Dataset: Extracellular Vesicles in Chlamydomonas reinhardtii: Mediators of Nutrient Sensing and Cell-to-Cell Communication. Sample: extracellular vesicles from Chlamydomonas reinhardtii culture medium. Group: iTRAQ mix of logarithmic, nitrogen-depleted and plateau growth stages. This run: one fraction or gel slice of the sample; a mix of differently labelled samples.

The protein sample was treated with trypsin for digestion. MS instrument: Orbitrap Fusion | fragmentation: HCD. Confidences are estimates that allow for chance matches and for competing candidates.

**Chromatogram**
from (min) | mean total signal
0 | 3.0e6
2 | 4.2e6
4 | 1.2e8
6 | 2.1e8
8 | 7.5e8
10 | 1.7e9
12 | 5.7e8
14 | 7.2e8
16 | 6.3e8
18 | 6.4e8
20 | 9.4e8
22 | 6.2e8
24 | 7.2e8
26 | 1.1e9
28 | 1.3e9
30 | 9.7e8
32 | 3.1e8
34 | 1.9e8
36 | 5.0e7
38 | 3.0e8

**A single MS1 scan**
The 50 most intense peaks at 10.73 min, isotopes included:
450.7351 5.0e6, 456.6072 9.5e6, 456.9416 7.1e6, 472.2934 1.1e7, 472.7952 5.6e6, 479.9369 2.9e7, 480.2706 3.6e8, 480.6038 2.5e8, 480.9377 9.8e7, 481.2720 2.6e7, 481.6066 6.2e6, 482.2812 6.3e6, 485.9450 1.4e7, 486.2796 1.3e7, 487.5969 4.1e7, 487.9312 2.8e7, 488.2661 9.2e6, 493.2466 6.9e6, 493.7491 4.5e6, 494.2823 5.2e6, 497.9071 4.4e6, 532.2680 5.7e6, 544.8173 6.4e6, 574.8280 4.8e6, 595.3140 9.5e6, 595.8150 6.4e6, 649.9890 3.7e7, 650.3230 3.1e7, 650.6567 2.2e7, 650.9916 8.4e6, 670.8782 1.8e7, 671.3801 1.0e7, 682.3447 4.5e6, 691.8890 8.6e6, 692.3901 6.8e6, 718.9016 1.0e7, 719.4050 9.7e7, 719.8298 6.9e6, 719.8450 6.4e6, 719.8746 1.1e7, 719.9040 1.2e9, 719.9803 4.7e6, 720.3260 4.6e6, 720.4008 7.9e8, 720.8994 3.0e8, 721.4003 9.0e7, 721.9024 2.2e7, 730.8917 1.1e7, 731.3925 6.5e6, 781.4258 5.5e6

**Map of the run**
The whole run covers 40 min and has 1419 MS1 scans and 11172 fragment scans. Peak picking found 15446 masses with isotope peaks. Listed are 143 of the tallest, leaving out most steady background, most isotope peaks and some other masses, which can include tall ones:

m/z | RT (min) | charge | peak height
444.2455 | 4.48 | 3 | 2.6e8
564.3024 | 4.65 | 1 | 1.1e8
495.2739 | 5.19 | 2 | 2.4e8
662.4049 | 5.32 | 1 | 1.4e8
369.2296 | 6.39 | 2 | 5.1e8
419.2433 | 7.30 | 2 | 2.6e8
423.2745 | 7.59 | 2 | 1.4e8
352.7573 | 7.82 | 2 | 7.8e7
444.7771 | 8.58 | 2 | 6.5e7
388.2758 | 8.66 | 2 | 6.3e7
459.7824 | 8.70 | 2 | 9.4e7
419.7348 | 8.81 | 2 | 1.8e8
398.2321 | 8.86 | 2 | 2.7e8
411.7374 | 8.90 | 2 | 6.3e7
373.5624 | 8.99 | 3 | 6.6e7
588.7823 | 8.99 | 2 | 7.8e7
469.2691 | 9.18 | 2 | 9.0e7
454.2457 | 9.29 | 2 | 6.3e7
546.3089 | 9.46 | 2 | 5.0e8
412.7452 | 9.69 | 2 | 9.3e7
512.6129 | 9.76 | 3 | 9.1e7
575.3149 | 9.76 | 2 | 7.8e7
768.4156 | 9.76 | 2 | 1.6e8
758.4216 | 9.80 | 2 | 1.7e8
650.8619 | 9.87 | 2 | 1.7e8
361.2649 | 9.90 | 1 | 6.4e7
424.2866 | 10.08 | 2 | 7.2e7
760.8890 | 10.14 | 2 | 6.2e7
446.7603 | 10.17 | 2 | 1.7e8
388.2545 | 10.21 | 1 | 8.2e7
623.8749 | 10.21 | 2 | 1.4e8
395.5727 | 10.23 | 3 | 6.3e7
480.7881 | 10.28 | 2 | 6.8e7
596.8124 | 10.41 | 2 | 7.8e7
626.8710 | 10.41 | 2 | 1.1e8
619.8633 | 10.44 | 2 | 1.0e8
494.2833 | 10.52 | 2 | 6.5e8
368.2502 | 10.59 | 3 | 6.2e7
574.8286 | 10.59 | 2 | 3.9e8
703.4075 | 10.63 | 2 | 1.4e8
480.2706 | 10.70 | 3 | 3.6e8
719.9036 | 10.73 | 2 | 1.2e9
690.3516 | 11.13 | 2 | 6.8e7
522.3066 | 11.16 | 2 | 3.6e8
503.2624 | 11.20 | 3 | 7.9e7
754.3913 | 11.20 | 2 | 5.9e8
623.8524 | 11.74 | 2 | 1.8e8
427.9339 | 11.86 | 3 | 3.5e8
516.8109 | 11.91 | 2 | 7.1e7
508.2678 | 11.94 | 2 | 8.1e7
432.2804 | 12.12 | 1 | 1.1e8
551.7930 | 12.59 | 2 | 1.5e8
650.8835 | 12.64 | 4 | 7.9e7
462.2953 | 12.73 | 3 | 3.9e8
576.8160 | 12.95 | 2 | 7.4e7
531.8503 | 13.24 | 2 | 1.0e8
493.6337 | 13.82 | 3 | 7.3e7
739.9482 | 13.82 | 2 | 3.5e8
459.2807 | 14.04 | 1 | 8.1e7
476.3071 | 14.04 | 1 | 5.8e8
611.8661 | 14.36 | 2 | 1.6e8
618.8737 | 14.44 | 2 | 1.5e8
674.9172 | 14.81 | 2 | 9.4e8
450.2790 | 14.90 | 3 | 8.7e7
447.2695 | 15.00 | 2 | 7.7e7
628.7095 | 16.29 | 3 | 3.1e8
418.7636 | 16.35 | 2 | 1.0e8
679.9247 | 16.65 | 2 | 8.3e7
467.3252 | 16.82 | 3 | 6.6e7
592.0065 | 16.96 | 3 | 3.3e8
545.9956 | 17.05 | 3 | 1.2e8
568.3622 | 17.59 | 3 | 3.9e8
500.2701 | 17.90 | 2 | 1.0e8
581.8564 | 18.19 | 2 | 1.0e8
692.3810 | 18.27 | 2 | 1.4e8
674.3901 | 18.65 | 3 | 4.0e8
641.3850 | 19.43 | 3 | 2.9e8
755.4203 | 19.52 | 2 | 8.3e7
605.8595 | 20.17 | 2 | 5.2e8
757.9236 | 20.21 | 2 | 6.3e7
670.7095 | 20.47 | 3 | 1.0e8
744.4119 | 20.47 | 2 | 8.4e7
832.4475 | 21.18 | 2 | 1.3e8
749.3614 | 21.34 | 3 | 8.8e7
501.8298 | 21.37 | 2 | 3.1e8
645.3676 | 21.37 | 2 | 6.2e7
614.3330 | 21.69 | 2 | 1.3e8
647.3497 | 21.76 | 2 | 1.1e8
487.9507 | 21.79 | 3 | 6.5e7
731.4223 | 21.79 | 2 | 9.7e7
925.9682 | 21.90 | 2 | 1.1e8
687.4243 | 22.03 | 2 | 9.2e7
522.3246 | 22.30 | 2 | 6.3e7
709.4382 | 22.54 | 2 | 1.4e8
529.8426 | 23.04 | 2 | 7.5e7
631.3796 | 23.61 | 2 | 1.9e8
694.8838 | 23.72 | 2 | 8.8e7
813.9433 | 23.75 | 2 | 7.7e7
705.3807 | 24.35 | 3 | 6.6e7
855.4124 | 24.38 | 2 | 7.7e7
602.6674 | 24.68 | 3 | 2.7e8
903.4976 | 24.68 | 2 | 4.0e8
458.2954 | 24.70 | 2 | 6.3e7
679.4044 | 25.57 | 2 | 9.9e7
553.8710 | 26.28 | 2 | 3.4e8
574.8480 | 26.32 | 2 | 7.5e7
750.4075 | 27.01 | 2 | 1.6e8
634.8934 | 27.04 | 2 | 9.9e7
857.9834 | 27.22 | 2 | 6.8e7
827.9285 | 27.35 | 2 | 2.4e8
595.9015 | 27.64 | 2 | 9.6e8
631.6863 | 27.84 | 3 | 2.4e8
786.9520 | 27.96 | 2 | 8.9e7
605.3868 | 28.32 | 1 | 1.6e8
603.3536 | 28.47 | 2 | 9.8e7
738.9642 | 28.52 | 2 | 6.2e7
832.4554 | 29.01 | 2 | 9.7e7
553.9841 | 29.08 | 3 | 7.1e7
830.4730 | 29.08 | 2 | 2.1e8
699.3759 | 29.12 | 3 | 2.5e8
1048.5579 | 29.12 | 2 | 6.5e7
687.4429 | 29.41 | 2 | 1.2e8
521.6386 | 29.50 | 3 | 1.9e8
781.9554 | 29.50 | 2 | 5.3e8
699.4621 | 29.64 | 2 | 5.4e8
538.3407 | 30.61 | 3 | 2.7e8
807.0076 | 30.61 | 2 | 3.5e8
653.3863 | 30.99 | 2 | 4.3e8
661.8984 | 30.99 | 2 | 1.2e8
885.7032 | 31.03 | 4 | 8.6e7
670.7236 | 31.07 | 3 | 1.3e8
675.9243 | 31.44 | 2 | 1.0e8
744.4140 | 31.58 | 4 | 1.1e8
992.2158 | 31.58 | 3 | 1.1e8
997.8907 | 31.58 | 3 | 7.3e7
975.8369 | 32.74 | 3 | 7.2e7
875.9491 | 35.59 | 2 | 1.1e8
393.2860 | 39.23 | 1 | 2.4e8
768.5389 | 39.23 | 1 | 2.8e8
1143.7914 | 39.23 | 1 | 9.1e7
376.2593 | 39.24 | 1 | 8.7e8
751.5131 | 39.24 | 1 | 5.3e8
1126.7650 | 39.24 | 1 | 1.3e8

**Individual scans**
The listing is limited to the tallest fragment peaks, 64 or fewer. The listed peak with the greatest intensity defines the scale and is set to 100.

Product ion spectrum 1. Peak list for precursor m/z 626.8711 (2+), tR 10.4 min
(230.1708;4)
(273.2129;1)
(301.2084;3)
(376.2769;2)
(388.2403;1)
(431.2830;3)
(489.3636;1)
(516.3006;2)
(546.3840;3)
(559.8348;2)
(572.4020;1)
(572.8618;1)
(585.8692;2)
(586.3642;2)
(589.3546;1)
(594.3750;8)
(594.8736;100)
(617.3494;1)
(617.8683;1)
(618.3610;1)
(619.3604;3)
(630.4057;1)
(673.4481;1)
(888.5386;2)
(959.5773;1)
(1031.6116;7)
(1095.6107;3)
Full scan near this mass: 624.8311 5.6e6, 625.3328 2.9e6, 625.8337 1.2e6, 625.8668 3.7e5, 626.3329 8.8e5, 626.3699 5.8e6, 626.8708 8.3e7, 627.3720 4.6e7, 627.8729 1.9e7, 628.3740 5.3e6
Assigned peaks:
376.2769	y(1)
489.3636	y(2)
301.2084	b(1)
388.2403	b(2)
516.3006	b(3)
617.3494	b(4)
572.4020	y(3)-CH4SO
673.4481	y(4)-CH4SO
888.5386	y(6)-CH4SO
273.2129	a(1)
589.3546	a(4)
594.8736	precursor-CH4SO++
617.8683	precursor-H2O++
618.3610	precursor-NH3++
230.1708	cleaved tag
Sequence: [+229.1629]-ASQTM[+15.9949]LK[+229.1629] - 0.90

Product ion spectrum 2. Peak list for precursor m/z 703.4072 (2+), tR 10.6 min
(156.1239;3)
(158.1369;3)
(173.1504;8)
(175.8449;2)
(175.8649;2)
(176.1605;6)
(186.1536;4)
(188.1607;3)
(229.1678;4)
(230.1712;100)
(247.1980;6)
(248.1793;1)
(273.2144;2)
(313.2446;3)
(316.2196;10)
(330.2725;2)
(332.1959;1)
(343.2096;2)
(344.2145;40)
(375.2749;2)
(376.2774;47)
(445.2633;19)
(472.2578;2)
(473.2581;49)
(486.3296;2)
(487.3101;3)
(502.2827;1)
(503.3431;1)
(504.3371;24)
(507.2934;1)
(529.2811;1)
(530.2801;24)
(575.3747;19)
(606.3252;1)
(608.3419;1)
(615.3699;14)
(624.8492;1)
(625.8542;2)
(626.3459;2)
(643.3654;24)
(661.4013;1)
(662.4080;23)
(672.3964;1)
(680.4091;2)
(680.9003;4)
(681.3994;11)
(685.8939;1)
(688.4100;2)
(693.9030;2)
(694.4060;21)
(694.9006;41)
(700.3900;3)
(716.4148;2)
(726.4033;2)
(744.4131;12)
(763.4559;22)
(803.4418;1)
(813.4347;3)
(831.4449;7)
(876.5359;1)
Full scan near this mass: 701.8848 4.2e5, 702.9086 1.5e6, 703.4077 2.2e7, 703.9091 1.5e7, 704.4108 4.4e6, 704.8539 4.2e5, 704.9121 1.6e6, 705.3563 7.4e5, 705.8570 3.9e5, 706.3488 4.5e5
Assigned peaks:
376.2774	y(1)
504.3371	y(2)
575.3747	y(3)
662.4080	y(4)
763.4559	y(5)
876.5359	y(6)
344.2145	b(1)
473.2581	b(2)
530.2801	b(3)
643.3654	b(4)
744.4131	b(5)
831.4449	b(6)
486.3296	y(2)-H2O
487.3101	y(2)-NH3
726.4033	b(5)-H2O
813.4347	b(6)-H2O
316.2196	a(1)
445.2633	a(2)
502.2827	a(3)
615.3699	a(4)
716.4148	a(5)
694.4060	precursor-H2O++
694.9006	precursor-NH3++
230.1712	cleaved tag
Sequence: [+229.1629]-NEGLTSAQK[+229.1629] - 0.99

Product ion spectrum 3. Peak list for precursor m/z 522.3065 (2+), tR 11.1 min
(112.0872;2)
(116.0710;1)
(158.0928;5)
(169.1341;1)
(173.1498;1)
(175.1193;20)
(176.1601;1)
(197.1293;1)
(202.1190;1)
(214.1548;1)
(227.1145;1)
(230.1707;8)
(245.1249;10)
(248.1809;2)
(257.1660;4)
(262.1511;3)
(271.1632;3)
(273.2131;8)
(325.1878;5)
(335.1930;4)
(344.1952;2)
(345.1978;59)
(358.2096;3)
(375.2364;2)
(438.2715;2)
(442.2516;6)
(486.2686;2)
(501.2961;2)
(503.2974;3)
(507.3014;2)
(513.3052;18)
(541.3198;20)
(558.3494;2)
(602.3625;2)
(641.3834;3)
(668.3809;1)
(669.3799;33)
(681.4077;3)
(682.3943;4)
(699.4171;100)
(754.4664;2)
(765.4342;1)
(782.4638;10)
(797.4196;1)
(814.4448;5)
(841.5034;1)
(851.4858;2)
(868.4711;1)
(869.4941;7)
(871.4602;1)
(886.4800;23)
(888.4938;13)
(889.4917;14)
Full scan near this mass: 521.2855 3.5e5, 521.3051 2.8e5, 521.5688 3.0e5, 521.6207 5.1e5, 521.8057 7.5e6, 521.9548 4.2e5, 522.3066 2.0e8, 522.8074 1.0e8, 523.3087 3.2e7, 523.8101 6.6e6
Assigned peaks:
175.1193	y(1)
262.1511	y(2)
375.2364	y(3)
503.2974	y(4)
602.3625	y(5)
699.4171	y(6)
345.1978	b(1)
442.2516	b(2)
541.3198	b(3)
669.3799	b(4)
782.4638	b(5)
869.4941	b(6)
158.0928	y(1)-NH3
245.1249	y(2)-NH3
358.2096	y(3)-NH3
486.2686	y(4)-NH3
681.4077	y(6)-H2O
682.3943	y(6)-NH3
765.4342	b(5)-NH3
851.4858	b(6)-H2O
641.3834	a(4)
754.4664	a(5)
841.5034	a(6)
513.3052	precursor-H2O++
169.1341	internal-PV-CO
197.1293	internal-PV
325.1878	internal-PVQ
438.2715	internal-PVQI
112.0872	imm(R-NH3)
230.1707	cleaved tag
Sequence: [+229.1629]-DPVQISR - 0.99

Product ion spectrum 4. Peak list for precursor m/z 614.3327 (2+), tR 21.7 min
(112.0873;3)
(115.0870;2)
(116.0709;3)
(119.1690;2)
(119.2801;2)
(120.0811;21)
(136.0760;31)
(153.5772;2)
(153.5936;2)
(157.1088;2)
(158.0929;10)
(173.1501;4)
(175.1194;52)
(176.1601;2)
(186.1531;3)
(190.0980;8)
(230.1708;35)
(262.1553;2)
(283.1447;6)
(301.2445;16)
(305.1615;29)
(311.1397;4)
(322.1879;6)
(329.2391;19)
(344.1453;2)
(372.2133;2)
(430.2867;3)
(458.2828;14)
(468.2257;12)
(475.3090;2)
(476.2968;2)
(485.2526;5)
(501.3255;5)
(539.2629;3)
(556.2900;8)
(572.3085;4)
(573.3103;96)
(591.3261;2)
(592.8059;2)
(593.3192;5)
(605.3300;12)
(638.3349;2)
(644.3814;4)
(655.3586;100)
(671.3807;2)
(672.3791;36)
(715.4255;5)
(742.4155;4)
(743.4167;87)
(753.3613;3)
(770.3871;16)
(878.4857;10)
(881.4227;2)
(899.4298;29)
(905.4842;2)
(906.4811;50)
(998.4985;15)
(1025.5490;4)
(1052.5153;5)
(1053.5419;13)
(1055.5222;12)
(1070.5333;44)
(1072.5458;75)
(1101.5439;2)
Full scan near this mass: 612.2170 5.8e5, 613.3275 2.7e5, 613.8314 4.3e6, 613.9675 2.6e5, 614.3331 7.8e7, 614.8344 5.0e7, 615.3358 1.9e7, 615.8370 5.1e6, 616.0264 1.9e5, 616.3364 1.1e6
Assigned peaks:
175.1194	y(1)
322.1879	y(2)
485.2526	y(3)
556.2900	y(4)
655.3586	y(5)
770.3871	y(6)
899.4298	y(7)
329.2391	b(1)
458.2828	b(2)
573.3103	b(3)
672.3791	b(4)
743.4167	b(5)
906.4811	b(6)
1053.5419	b(7)
157.1088	y(1)-H2O
158.0929	y(1)-NH3
305.1615	y(2)-NH3
468.2257	y(3)-NH3
539.2629	y(4)-NH3
638.3349	y(5)-NH3
753.3613	y(6)-NH3
881.4227	y(7)-H2O
301.2445	a(1)
430.2867	a(2)
644.3814	a(4)
715.4255	a(5)
878.4857	a(6)
1025.5490	a(7)
605.3300	precursor-H2O++
283.1447	internal-YF-CO
311.1397	internal-YF
344.1453	internal-EDV
112.0873	imm(R-NH3)
120.0811	imm(F)
136.0760	imm(Y)
230.1708	cleaved tag
Sequence: [+229.1629]-VEDVAYFR - 0.99

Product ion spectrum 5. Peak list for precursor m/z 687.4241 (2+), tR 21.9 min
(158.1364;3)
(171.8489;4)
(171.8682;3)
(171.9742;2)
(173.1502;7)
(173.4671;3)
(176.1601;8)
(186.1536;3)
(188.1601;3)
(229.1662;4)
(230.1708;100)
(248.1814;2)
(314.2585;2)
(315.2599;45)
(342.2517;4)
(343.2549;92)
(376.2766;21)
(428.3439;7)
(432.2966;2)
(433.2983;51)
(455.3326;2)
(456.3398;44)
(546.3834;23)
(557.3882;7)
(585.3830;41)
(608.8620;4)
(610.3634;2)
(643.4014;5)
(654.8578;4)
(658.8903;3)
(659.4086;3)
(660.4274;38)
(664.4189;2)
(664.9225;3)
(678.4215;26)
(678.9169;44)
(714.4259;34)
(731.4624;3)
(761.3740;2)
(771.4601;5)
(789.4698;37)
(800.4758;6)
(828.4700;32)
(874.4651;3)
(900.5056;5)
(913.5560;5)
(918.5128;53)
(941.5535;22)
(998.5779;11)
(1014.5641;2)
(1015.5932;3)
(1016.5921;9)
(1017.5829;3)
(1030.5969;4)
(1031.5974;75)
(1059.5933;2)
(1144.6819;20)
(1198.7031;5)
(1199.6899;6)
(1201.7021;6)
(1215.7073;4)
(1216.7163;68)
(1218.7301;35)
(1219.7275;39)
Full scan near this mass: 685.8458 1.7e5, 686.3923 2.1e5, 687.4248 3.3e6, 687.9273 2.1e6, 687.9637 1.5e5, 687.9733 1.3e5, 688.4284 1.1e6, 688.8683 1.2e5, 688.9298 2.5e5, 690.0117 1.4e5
Assigned peaks:
376.2766	y(1)
433.2983	y(2)
546.3834	y(3)
660.4274	y(4)
789.4698	y(5)
918.5128	y(6)
1031.5974	y(7)
343.2549	b(1)
456.3398	b(2)
585.3830	b(3)
714.4259	b(4)
828.4700	b(5)
941.5535	b(6)
998.5779	b(7)
643.4014	y(4)-NH3
771.4601	y(5)-H2O
900.5056	y(6)-H2O
1014.5641	y(7)-NH3
315.2599	a(1)
428.3439	a(2)
557.3882	a(3)
800.4758	a(5)
913.5560	a(6)
678.4215	precursor-H2O++
678.9169	precursor-NH3++
230.1708	cleaved tag
Sequence: [+229.1629]-IIEENLGK[+229.1629] - 0.99

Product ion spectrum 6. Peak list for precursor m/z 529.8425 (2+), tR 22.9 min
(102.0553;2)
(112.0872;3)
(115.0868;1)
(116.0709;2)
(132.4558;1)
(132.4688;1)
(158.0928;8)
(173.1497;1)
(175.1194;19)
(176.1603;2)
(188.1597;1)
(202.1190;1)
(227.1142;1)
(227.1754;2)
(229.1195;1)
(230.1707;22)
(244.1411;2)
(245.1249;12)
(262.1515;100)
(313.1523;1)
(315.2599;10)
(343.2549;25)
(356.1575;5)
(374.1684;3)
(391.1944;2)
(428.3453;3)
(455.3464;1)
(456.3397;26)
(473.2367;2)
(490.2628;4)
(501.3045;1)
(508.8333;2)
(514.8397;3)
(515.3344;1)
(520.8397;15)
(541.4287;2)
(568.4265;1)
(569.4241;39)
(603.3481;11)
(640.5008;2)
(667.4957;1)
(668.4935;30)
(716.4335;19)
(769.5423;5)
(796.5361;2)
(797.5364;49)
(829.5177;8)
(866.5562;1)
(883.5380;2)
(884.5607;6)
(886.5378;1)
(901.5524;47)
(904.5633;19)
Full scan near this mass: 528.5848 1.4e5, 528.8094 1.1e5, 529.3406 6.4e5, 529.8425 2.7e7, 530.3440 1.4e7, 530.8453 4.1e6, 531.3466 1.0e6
Assigned peaks:
175.1194	y(1)
262.1515	y(2)
391.1944	y(3)
490.2628	y(4)
603.3481	y(5)
716.4335	y(6)
343.2549	b(1)
456.3397	b(2)
569.4241	b(3)
668.4935	b(4)
797.5364	b(5)
884.5607	b(6)
158.0928	y(1)-NH3
244.1411	y(2)-H2O
245.1249	y(2)-NH3
374.1684	y(3)-NH3
473.2367	y(4)-NH3
866.5562	b(6)-H2O
315.2599	a(1)
428.3453	a(2)
541.4287	a(3)
640.5008	a(4)
769.5423	a(5)
520.8397	precursor-H2O++
227.1754	internal-IL
229.1195	internal-VE
102.0553	imm(E)
112.0872	imm(R-NH3)
230.1707	cleaved tag
Sequence: [+229.1629]-LILVESR - 0.98

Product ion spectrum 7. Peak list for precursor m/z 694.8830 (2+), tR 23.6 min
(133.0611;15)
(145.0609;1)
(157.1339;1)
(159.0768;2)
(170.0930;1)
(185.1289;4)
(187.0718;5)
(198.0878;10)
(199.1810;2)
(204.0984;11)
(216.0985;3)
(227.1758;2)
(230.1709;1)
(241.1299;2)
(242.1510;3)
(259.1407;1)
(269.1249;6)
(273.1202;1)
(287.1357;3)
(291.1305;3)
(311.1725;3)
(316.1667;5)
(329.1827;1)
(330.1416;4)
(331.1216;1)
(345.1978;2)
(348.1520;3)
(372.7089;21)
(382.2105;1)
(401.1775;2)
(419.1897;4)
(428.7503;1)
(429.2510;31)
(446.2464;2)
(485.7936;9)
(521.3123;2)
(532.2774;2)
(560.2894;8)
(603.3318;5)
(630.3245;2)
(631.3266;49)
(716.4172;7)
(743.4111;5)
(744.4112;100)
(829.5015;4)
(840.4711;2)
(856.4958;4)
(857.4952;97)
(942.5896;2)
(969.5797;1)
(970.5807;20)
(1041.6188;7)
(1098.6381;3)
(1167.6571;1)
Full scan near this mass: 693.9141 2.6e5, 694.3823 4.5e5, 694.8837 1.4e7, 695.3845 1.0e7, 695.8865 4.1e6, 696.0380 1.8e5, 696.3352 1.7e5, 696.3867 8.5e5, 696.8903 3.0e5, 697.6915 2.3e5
Assigned peaks:
133.0611	y(1)
204.0984	y(2)
291.1305	y(3)
348.1520	y(4)
419.1897	y(5)
532.2774	y(6)
345.1978	b(1)
446.2464	b(2)
560.2894	b(3)
631.3266	b(4)
744.4112	b(5)
857.4952	b(6)
970.5807	b(7)
1041.6188	b(8)
1098.6381	b(9)
187.0718	y(2)-NH3
273.1202	y(3)-H2O
330.1416	y(4)-H2O
401.1775	y(5)-H2O
840.4711	b(6)-NH3
1167.6571	b(10)-H2O
603.3318	a(4)
716.4172	a(5)
829.5015	a(6)
942.5896	a(7)
145.0609	internal-GS
157.1339	internal-AL-CO
159.0768	internal-SA
185.1289	internal-AL
198.0878	internal-TN-H2O
199.1810	internal-LL-CO
216.0985	internal-TN
227.1758	internal-LL
242.1510	internal-LAG
269.1249	internal-TNA-H2O
287.1357	internal-TNA
329.1827	internal-LAGS
230.1709	cleaved tag
Sequence: [+229.1629]-DTNALLLAGSAN - 0.99

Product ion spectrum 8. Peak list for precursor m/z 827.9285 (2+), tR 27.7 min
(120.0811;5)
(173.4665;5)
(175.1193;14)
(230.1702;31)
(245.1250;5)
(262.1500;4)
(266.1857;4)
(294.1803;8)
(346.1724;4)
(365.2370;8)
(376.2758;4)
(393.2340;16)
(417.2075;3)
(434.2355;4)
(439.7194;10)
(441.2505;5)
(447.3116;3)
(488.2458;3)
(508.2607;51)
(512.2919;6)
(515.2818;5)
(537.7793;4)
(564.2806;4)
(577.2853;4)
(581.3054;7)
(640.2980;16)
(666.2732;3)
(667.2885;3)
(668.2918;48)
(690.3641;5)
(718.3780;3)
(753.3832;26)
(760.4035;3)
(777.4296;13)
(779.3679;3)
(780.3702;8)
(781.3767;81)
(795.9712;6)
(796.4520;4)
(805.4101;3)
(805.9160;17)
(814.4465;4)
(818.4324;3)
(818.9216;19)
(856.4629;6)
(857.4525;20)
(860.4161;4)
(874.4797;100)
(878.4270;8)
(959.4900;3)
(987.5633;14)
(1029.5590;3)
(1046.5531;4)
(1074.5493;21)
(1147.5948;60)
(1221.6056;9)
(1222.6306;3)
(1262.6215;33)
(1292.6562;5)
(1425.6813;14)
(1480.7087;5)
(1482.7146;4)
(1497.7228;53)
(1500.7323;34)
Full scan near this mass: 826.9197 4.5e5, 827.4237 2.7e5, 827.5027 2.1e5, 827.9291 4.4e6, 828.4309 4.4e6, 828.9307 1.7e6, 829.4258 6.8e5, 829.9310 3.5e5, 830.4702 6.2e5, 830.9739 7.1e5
Assigned peaks:
175.1193	y(1)
262.1500	y(2)
434.2355	y(4)
581.3054	y(5)
777.4296	y(7)
874.4797	y(8)
987.5633	y(9)
1147.5948	y(10)
1262.6215	y(11)
393.2340	b(1)
508.2607	b(2)
668.2918	b(3)
781.3767	b(4)
878.4270	b(5)
1074.5493	b(7)
1292.6562	b(9)
245.1250	y(2)-NH3
346.1724	y(3)-NH3
417.2075	y(4)-NH3
564.2806	y(5)-NH3
760.4035	y(7)-NH3
856.4629	y(8)-H2O
857.4525	y(8)-NH3
860.4161	b(5)-H2O
365.2370	a(1)
640.2980	a(3)
753.3832	a(4)
1046.5531	a(7)
818.9216	precursor-H2O++
294.1803	internal-PPV
441.2505	internal-PPVF
120.0811	imm(F)
230.1702	cleaved tag
Sequence: [+229.1629]-YDC[+57.0215]LPPVFATSR - 0.99

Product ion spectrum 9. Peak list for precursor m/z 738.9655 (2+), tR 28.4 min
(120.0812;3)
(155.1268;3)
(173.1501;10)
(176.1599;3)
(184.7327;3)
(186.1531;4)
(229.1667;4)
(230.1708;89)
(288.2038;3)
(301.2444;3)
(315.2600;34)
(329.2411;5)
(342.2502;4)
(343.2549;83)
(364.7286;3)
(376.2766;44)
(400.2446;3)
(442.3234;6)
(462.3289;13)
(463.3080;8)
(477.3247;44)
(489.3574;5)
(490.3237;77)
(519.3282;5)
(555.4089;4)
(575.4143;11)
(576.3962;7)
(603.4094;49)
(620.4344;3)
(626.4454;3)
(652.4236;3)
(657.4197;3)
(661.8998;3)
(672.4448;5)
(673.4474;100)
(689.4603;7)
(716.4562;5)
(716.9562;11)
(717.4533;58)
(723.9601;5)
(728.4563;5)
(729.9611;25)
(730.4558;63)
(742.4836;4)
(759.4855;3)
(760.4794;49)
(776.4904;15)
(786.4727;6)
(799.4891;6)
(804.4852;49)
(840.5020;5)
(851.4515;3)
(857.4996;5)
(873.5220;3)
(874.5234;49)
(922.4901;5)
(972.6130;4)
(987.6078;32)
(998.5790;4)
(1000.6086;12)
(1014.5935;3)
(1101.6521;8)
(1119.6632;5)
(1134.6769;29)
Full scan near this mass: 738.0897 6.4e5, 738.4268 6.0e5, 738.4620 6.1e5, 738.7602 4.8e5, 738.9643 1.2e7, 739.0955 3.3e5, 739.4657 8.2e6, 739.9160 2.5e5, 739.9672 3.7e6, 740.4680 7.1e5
Assigned peaks:
376.2766	y(1)
477.3247	y(2)
576.3962	y(3)
673.4474	y(4)
760.4794	y(5)
874.5234	y(6)
987.6078	y(7)
1134.6769	y(8)
343.2549	b(1)
490.3237	b(2)
603.4094	b(3)
717.4533	b(4)
804.4852	b(5)
1000.6086	b(7)
1101.6521	b(8)
857.4996	y(6)-NH3
786.4727	b(5)-H2O
315.2600	a(1)
462.3289	a(2)
575.4143	a(3)
689.4603	a(4)
776.4904	a(5)
972.6130	a(7)
729.9611	precursor-H2O++
730.4558	precursor-NH3++
120.0812	imm(F)
230.1708	cleaved tag
Sequence: [+229.1629]-LFLNSPVTK[+229.1629] - 0.99

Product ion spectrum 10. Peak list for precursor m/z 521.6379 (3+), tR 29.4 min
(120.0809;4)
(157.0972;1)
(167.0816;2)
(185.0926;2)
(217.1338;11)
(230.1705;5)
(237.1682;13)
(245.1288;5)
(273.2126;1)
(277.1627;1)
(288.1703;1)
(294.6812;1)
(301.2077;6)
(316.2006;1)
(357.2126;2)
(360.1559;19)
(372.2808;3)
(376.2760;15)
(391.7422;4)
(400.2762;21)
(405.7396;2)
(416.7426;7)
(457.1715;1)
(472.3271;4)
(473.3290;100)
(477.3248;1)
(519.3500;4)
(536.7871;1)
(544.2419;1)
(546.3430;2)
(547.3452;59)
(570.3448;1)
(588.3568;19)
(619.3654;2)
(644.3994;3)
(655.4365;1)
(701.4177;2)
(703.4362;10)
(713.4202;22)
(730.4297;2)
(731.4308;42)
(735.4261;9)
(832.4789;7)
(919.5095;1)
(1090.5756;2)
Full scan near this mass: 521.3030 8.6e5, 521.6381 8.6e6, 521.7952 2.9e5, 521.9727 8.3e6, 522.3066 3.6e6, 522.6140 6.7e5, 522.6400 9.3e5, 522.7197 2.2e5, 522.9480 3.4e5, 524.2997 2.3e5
Assigned peaks:
376.2760	y(1)
473.3290	y(2)
237.1682	y(2)++
588.3568	y(3)
294.6812	y(3)++
735.4261	y(4)
832.4789	y(5)
416.7426	y(5)++
919.5095	y(6)
301.2077	b(1)
400.2762	b(2)
547.3452	b(3)
644.3994	b(4)
731.4308	b(5)
1090.5756	b(8)
570.3448	y(3)-H2O
713.4202	b(5)-H2O
273.2126	a(1)
372.2808	a(2)
519.3500	a(3)
703.4362	a(5)
157.0972	internal-PS-CO
167.0816	internal-PS-H2O
185.0926	internal-PS
217.1338	internal-FP-CO
245.1288	internal-FP
360.1559	internal-PFD
544.2419	internal-PSPFD
120.0809	imm(F)
230.1705	cleaved tag
Sequence: [+229.1629]-AVFPSPFDPK[+229.1629] - 0.99

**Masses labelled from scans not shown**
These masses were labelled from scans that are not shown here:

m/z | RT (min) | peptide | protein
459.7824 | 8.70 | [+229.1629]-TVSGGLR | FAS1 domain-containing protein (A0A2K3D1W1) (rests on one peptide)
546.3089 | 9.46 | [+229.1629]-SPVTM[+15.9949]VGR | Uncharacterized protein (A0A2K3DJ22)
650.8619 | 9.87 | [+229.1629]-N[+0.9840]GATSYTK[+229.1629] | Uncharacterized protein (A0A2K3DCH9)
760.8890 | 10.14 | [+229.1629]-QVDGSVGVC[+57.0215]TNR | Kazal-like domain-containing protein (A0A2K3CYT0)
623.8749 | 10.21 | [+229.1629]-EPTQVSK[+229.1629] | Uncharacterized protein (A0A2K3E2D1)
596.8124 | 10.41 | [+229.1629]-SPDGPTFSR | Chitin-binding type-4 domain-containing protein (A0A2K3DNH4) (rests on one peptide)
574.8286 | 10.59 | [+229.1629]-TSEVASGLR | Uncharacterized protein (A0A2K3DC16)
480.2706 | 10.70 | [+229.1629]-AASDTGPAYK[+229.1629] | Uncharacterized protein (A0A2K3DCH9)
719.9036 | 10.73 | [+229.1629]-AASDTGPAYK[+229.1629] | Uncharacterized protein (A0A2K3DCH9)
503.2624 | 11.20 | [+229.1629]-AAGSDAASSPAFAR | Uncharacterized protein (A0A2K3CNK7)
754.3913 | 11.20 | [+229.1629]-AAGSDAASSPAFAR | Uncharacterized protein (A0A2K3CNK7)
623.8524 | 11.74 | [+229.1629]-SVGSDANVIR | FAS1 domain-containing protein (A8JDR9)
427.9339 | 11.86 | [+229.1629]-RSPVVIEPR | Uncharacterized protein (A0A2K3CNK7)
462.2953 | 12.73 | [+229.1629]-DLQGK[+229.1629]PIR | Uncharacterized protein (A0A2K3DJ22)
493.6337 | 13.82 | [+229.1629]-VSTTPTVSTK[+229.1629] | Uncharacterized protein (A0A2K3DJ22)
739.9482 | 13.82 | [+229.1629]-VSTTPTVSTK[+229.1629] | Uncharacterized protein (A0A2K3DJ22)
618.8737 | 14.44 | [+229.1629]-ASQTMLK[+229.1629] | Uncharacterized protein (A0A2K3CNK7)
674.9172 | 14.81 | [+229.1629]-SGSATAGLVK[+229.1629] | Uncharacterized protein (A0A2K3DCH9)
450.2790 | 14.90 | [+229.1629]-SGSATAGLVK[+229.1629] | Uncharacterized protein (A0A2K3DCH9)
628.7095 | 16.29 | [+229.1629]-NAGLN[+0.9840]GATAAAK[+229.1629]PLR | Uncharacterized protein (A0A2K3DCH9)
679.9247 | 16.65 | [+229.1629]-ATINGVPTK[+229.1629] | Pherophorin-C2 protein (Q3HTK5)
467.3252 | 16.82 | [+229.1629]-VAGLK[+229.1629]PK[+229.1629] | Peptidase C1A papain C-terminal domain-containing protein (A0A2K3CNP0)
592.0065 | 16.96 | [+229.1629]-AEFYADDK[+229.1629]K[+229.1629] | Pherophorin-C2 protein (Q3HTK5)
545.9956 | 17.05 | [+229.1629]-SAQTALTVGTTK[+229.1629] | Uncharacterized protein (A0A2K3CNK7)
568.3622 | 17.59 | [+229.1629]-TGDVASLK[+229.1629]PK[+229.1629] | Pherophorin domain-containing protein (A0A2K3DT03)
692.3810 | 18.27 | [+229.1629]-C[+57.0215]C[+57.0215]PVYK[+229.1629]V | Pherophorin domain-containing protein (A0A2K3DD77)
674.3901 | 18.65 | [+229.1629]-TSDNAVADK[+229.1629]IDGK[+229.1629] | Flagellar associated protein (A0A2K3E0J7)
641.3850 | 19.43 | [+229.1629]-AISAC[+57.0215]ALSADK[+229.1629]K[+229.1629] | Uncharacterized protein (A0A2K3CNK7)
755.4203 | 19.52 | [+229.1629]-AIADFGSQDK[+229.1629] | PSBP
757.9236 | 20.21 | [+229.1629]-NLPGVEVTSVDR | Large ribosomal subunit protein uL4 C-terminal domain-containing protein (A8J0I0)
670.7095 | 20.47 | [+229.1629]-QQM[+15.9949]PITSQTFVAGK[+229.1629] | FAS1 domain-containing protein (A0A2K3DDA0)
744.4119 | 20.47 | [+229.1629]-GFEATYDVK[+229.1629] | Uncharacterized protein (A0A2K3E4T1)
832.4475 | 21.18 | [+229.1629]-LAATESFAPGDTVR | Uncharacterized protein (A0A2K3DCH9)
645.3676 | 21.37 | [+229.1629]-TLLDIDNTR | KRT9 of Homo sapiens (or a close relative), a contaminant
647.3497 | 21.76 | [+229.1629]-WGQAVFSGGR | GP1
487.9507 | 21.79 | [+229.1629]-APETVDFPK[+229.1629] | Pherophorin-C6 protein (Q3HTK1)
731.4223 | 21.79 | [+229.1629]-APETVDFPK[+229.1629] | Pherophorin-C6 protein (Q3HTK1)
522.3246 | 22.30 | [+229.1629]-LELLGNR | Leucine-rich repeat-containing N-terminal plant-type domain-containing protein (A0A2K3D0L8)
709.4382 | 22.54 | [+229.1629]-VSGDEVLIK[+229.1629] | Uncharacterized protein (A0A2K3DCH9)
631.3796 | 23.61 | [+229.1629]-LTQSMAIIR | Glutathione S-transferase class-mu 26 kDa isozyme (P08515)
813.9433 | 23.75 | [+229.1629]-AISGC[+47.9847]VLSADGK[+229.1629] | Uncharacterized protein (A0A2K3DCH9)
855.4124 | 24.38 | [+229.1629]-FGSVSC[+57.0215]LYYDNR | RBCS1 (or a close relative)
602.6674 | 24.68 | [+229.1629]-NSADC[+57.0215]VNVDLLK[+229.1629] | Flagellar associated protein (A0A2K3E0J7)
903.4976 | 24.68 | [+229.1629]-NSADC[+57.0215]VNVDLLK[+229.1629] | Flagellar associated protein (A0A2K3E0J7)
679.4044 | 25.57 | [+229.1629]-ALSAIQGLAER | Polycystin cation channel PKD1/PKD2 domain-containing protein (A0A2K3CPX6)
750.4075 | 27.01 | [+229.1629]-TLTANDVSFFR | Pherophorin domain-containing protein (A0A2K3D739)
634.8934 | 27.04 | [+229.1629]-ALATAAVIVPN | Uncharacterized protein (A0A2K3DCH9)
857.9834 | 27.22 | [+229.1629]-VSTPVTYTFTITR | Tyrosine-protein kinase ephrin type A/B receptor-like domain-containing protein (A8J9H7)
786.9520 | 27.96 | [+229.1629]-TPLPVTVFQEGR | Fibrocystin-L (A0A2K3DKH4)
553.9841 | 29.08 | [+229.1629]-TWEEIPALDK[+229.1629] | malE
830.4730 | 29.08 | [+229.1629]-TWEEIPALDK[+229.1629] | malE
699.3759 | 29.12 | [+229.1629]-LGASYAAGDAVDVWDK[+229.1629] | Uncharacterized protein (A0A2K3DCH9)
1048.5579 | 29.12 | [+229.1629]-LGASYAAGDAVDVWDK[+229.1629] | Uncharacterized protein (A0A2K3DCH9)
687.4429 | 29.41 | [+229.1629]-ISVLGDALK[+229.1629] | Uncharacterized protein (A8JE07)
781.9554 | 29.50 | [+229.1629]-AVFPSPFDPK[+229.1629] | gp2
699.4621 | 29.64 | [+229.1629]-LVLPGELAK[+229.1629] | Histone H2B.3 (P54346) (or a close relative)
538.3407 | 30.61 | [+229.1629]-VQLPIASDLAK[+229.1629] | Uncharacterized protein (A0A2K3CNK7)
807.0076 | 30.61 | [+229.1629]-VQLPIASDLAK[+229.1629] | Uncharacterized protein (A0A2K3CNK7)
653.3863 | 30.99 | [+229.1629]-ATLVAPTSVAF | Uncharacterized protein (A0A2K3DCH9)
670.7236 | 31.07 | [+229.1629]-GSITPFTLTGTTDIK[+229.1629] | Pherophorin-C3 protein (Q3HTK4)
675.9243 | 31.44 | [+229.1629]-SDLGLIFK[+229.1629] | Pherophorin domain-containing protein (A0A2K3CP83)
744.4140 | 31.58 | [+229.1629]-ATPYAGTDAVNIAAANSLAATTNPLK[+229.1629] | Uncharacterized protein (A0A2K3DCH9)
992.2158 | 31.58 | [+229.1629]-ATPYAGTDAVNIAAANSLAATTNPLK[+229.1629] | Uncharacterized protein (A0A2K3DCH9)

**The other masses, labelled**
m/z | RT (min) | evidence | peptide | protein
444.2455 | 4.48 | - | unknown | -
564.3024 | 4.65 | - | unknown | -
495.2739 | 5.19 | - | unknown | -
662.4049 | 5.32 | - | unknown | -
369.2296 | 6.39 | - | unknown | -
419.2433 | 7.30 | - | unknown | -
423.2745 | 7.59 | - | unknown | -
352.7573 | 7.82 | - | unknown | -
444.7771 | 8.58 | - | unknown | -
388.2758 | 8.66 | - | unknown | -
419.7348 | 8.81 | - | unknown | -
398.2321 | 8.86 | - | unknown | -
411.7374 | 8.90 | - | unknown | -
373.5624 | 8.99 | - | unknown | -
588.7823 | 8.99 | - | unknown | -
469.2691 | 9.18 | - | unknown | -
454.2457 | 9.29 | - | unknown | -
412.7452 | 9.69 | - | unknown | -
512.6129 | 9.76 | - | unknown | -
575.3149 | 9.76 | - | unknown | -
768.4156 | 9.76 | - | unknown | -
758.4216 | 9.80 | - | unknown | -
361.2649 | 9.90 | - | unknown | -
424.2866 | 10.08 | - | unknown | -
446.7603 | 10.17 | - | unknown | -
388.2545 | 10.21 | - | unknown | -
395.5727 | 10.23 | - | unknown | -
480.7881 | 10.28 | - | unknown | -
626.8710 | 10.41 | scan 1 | [+229.1629]-ASQTM[+15.9949]LK[+229.1629] | Uncharacterized protein (A0A2K3CNK7)
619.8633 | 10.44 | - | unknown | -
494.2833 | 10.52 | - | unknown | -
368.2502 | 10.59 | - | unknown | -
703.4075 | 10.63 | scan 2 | [+229.1629]-NEGLTSAQK[+229.1629] | Calcium-transporting ATPase (A0A2K3E3U6)
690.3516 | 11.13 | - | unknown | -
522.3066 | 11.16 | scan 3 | [+229.1629]-DPVQISR | Uncharacterized protein (A0A2K3E0A7)
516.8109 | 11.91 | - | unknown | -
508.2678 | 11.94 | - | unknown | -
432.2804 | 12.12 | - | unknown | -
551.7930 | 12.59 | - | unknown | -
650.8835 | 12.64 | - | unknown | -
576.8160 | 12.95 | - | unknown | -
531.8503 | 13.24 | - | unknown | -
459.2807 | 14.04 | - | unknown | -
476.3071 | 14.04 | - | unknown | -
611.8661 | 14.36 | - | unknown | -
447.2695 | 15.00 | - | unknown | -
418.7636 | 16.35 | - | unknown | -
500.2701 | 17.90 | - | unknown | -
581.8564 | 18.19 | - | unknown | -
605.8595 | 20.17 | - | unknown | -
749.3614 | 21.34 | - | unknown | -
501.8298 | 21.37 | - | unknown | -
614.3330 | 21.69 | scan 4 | [+229.1629]-VEDVAYFR | Fungal lipase-type domain-containing protein (A0A2K3DE56)
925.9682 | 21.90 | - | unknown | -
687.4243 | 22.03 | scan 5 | [+229.1629]-IIEENLGK[+229.1629] | 60S ribosomal protein L7 (A0A2K3D598)
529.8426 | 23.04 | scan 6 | [+229.1629]-LILVESR | Small ribosomal subunit protein uS15 N-terminal domain-containing protein (A8IGY1)
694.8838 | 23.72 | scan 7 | [+229.1629]-DTNALLLAGSAN | Uncharacterized protein (A0A2K3DCH9)
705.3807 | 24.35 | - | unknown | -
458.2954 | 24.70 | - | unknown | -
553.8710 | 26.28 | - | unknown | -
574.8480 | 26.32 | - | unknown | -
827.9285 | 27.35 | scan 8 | [+229.1629]-YDC[+57.0215]LPPVFATSR | Uncharacterized protein (A0A2K3DJ22)
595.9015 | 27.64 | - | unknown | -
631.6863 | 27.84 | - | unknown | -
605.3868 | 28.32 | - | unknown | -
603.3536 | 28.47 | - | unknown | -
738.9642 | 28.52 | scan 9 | [+229.1629]-LFLNSPVTK[+229.1629] | LAO1
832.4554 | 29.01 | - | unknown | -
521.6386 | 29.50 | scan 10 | [+229.1629]-AVFPSPFDPK[+229.1629] | gp2
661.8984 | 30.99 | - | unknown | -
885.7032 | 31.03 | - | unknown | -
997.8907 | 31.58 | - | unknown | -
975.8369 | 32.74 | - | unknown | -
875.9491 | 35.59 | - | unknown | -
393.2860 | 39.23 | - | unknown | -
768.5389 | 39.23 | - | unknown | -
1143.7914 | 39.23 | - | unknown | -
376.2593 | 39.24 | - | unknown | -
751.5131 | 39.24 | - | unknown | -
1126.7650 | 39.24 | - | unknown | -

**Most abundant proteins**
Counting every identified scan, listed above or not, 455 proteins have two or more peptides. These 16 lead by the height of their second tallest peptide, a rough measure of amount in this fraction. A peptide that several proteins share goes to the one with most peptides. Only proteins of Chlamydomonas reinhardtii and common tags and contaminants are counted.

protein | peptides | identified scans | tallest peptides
Uncharacterized protein (CHLRE_09g392867v5, A0A2K3DCH9) | 115 | 222 | 1.2e9 9.4e8 4.3e8
Histone H2B.3 (P54346) | 7 | 19 | 7.2e8 5.4e8 5.0e7
Flagellar associated protein (CHLRE_02g081050v5, A0A2K3E0J7) | 13 | 27 | 4.0e8 4.0e8 9.5e6
Uncharacterized protein (CHLRE_07g321400v5, A0A2K3DJ22) | 19 | 33 | 5.0e8 3.9e8 3.5e8
Uncharacterized protein (CHLRE_18g750047v5, A0A2K3CNK7) | 34 | 70 | 5.9e8 3.5e8 3.5e8
Pherophorin-C2 protein (Q3HTK5) | 7 | 15 | 3.3e8 8.3e7 4.6e6
Kazal-like domain-containing protein (CHLRE_14g632450v5, A0A2K3CYT0) | 11 | 18 | 6.2e7 5.7e7 3.4e7
Maltose/maltodextrin-binding periplasmic protein (malE, P0AEX9, Escherichia coli) | 11 | 35 | 2.1e8 5.5e7 3.1e7
Tyrosine-protein kinase ephrin type A/B receptor-like domain-containing protein (CHLRE_16g650600v5, A8J9H7) | 15 | 22 | 6.8e7 5.5e7 3.7e7
Fibrocystin-L (CHLRE_07g340450v5, A0A2K3DKH4) | 16 | 22 | 8.9e7 4.9e7 3.5e7
Polycystin cation channel PKD1/PKD2 domain-containing protein (CHLRE_17g715300v5, A0A2K3CPX6) | 6 | 12 | 9.9e7 4.3e7 2.1e7
Uncharacterized protein (CHLRE_06g278212v5, A0A2K3DP61) | 5 | 7 | 4.3e7 4.1e7 3.5e7
Pherophorin-C3 protein (CHLRE_06g278162v5, Q3HTK4) | 6 | 11 | 1.3e8 4.0e7 1.6e7
Ion transport domain-containing protein (CHLRE_10g434600v5, A0A2K3DA34) | 18 | 34 | 4.3e7 3.3e7 1.0e7
Uncharacterized protein (CHLRE_14g616700v5, A0A2K3CXM6) | 8 | 10 | 3.8e7 3.2e7 2.9e6
Pherophorin domain-containing protein (CHLRE_17g705500v5, A0A2K3CP83) | 5 | 9 | 1.0e8 3.2e7 2.6e7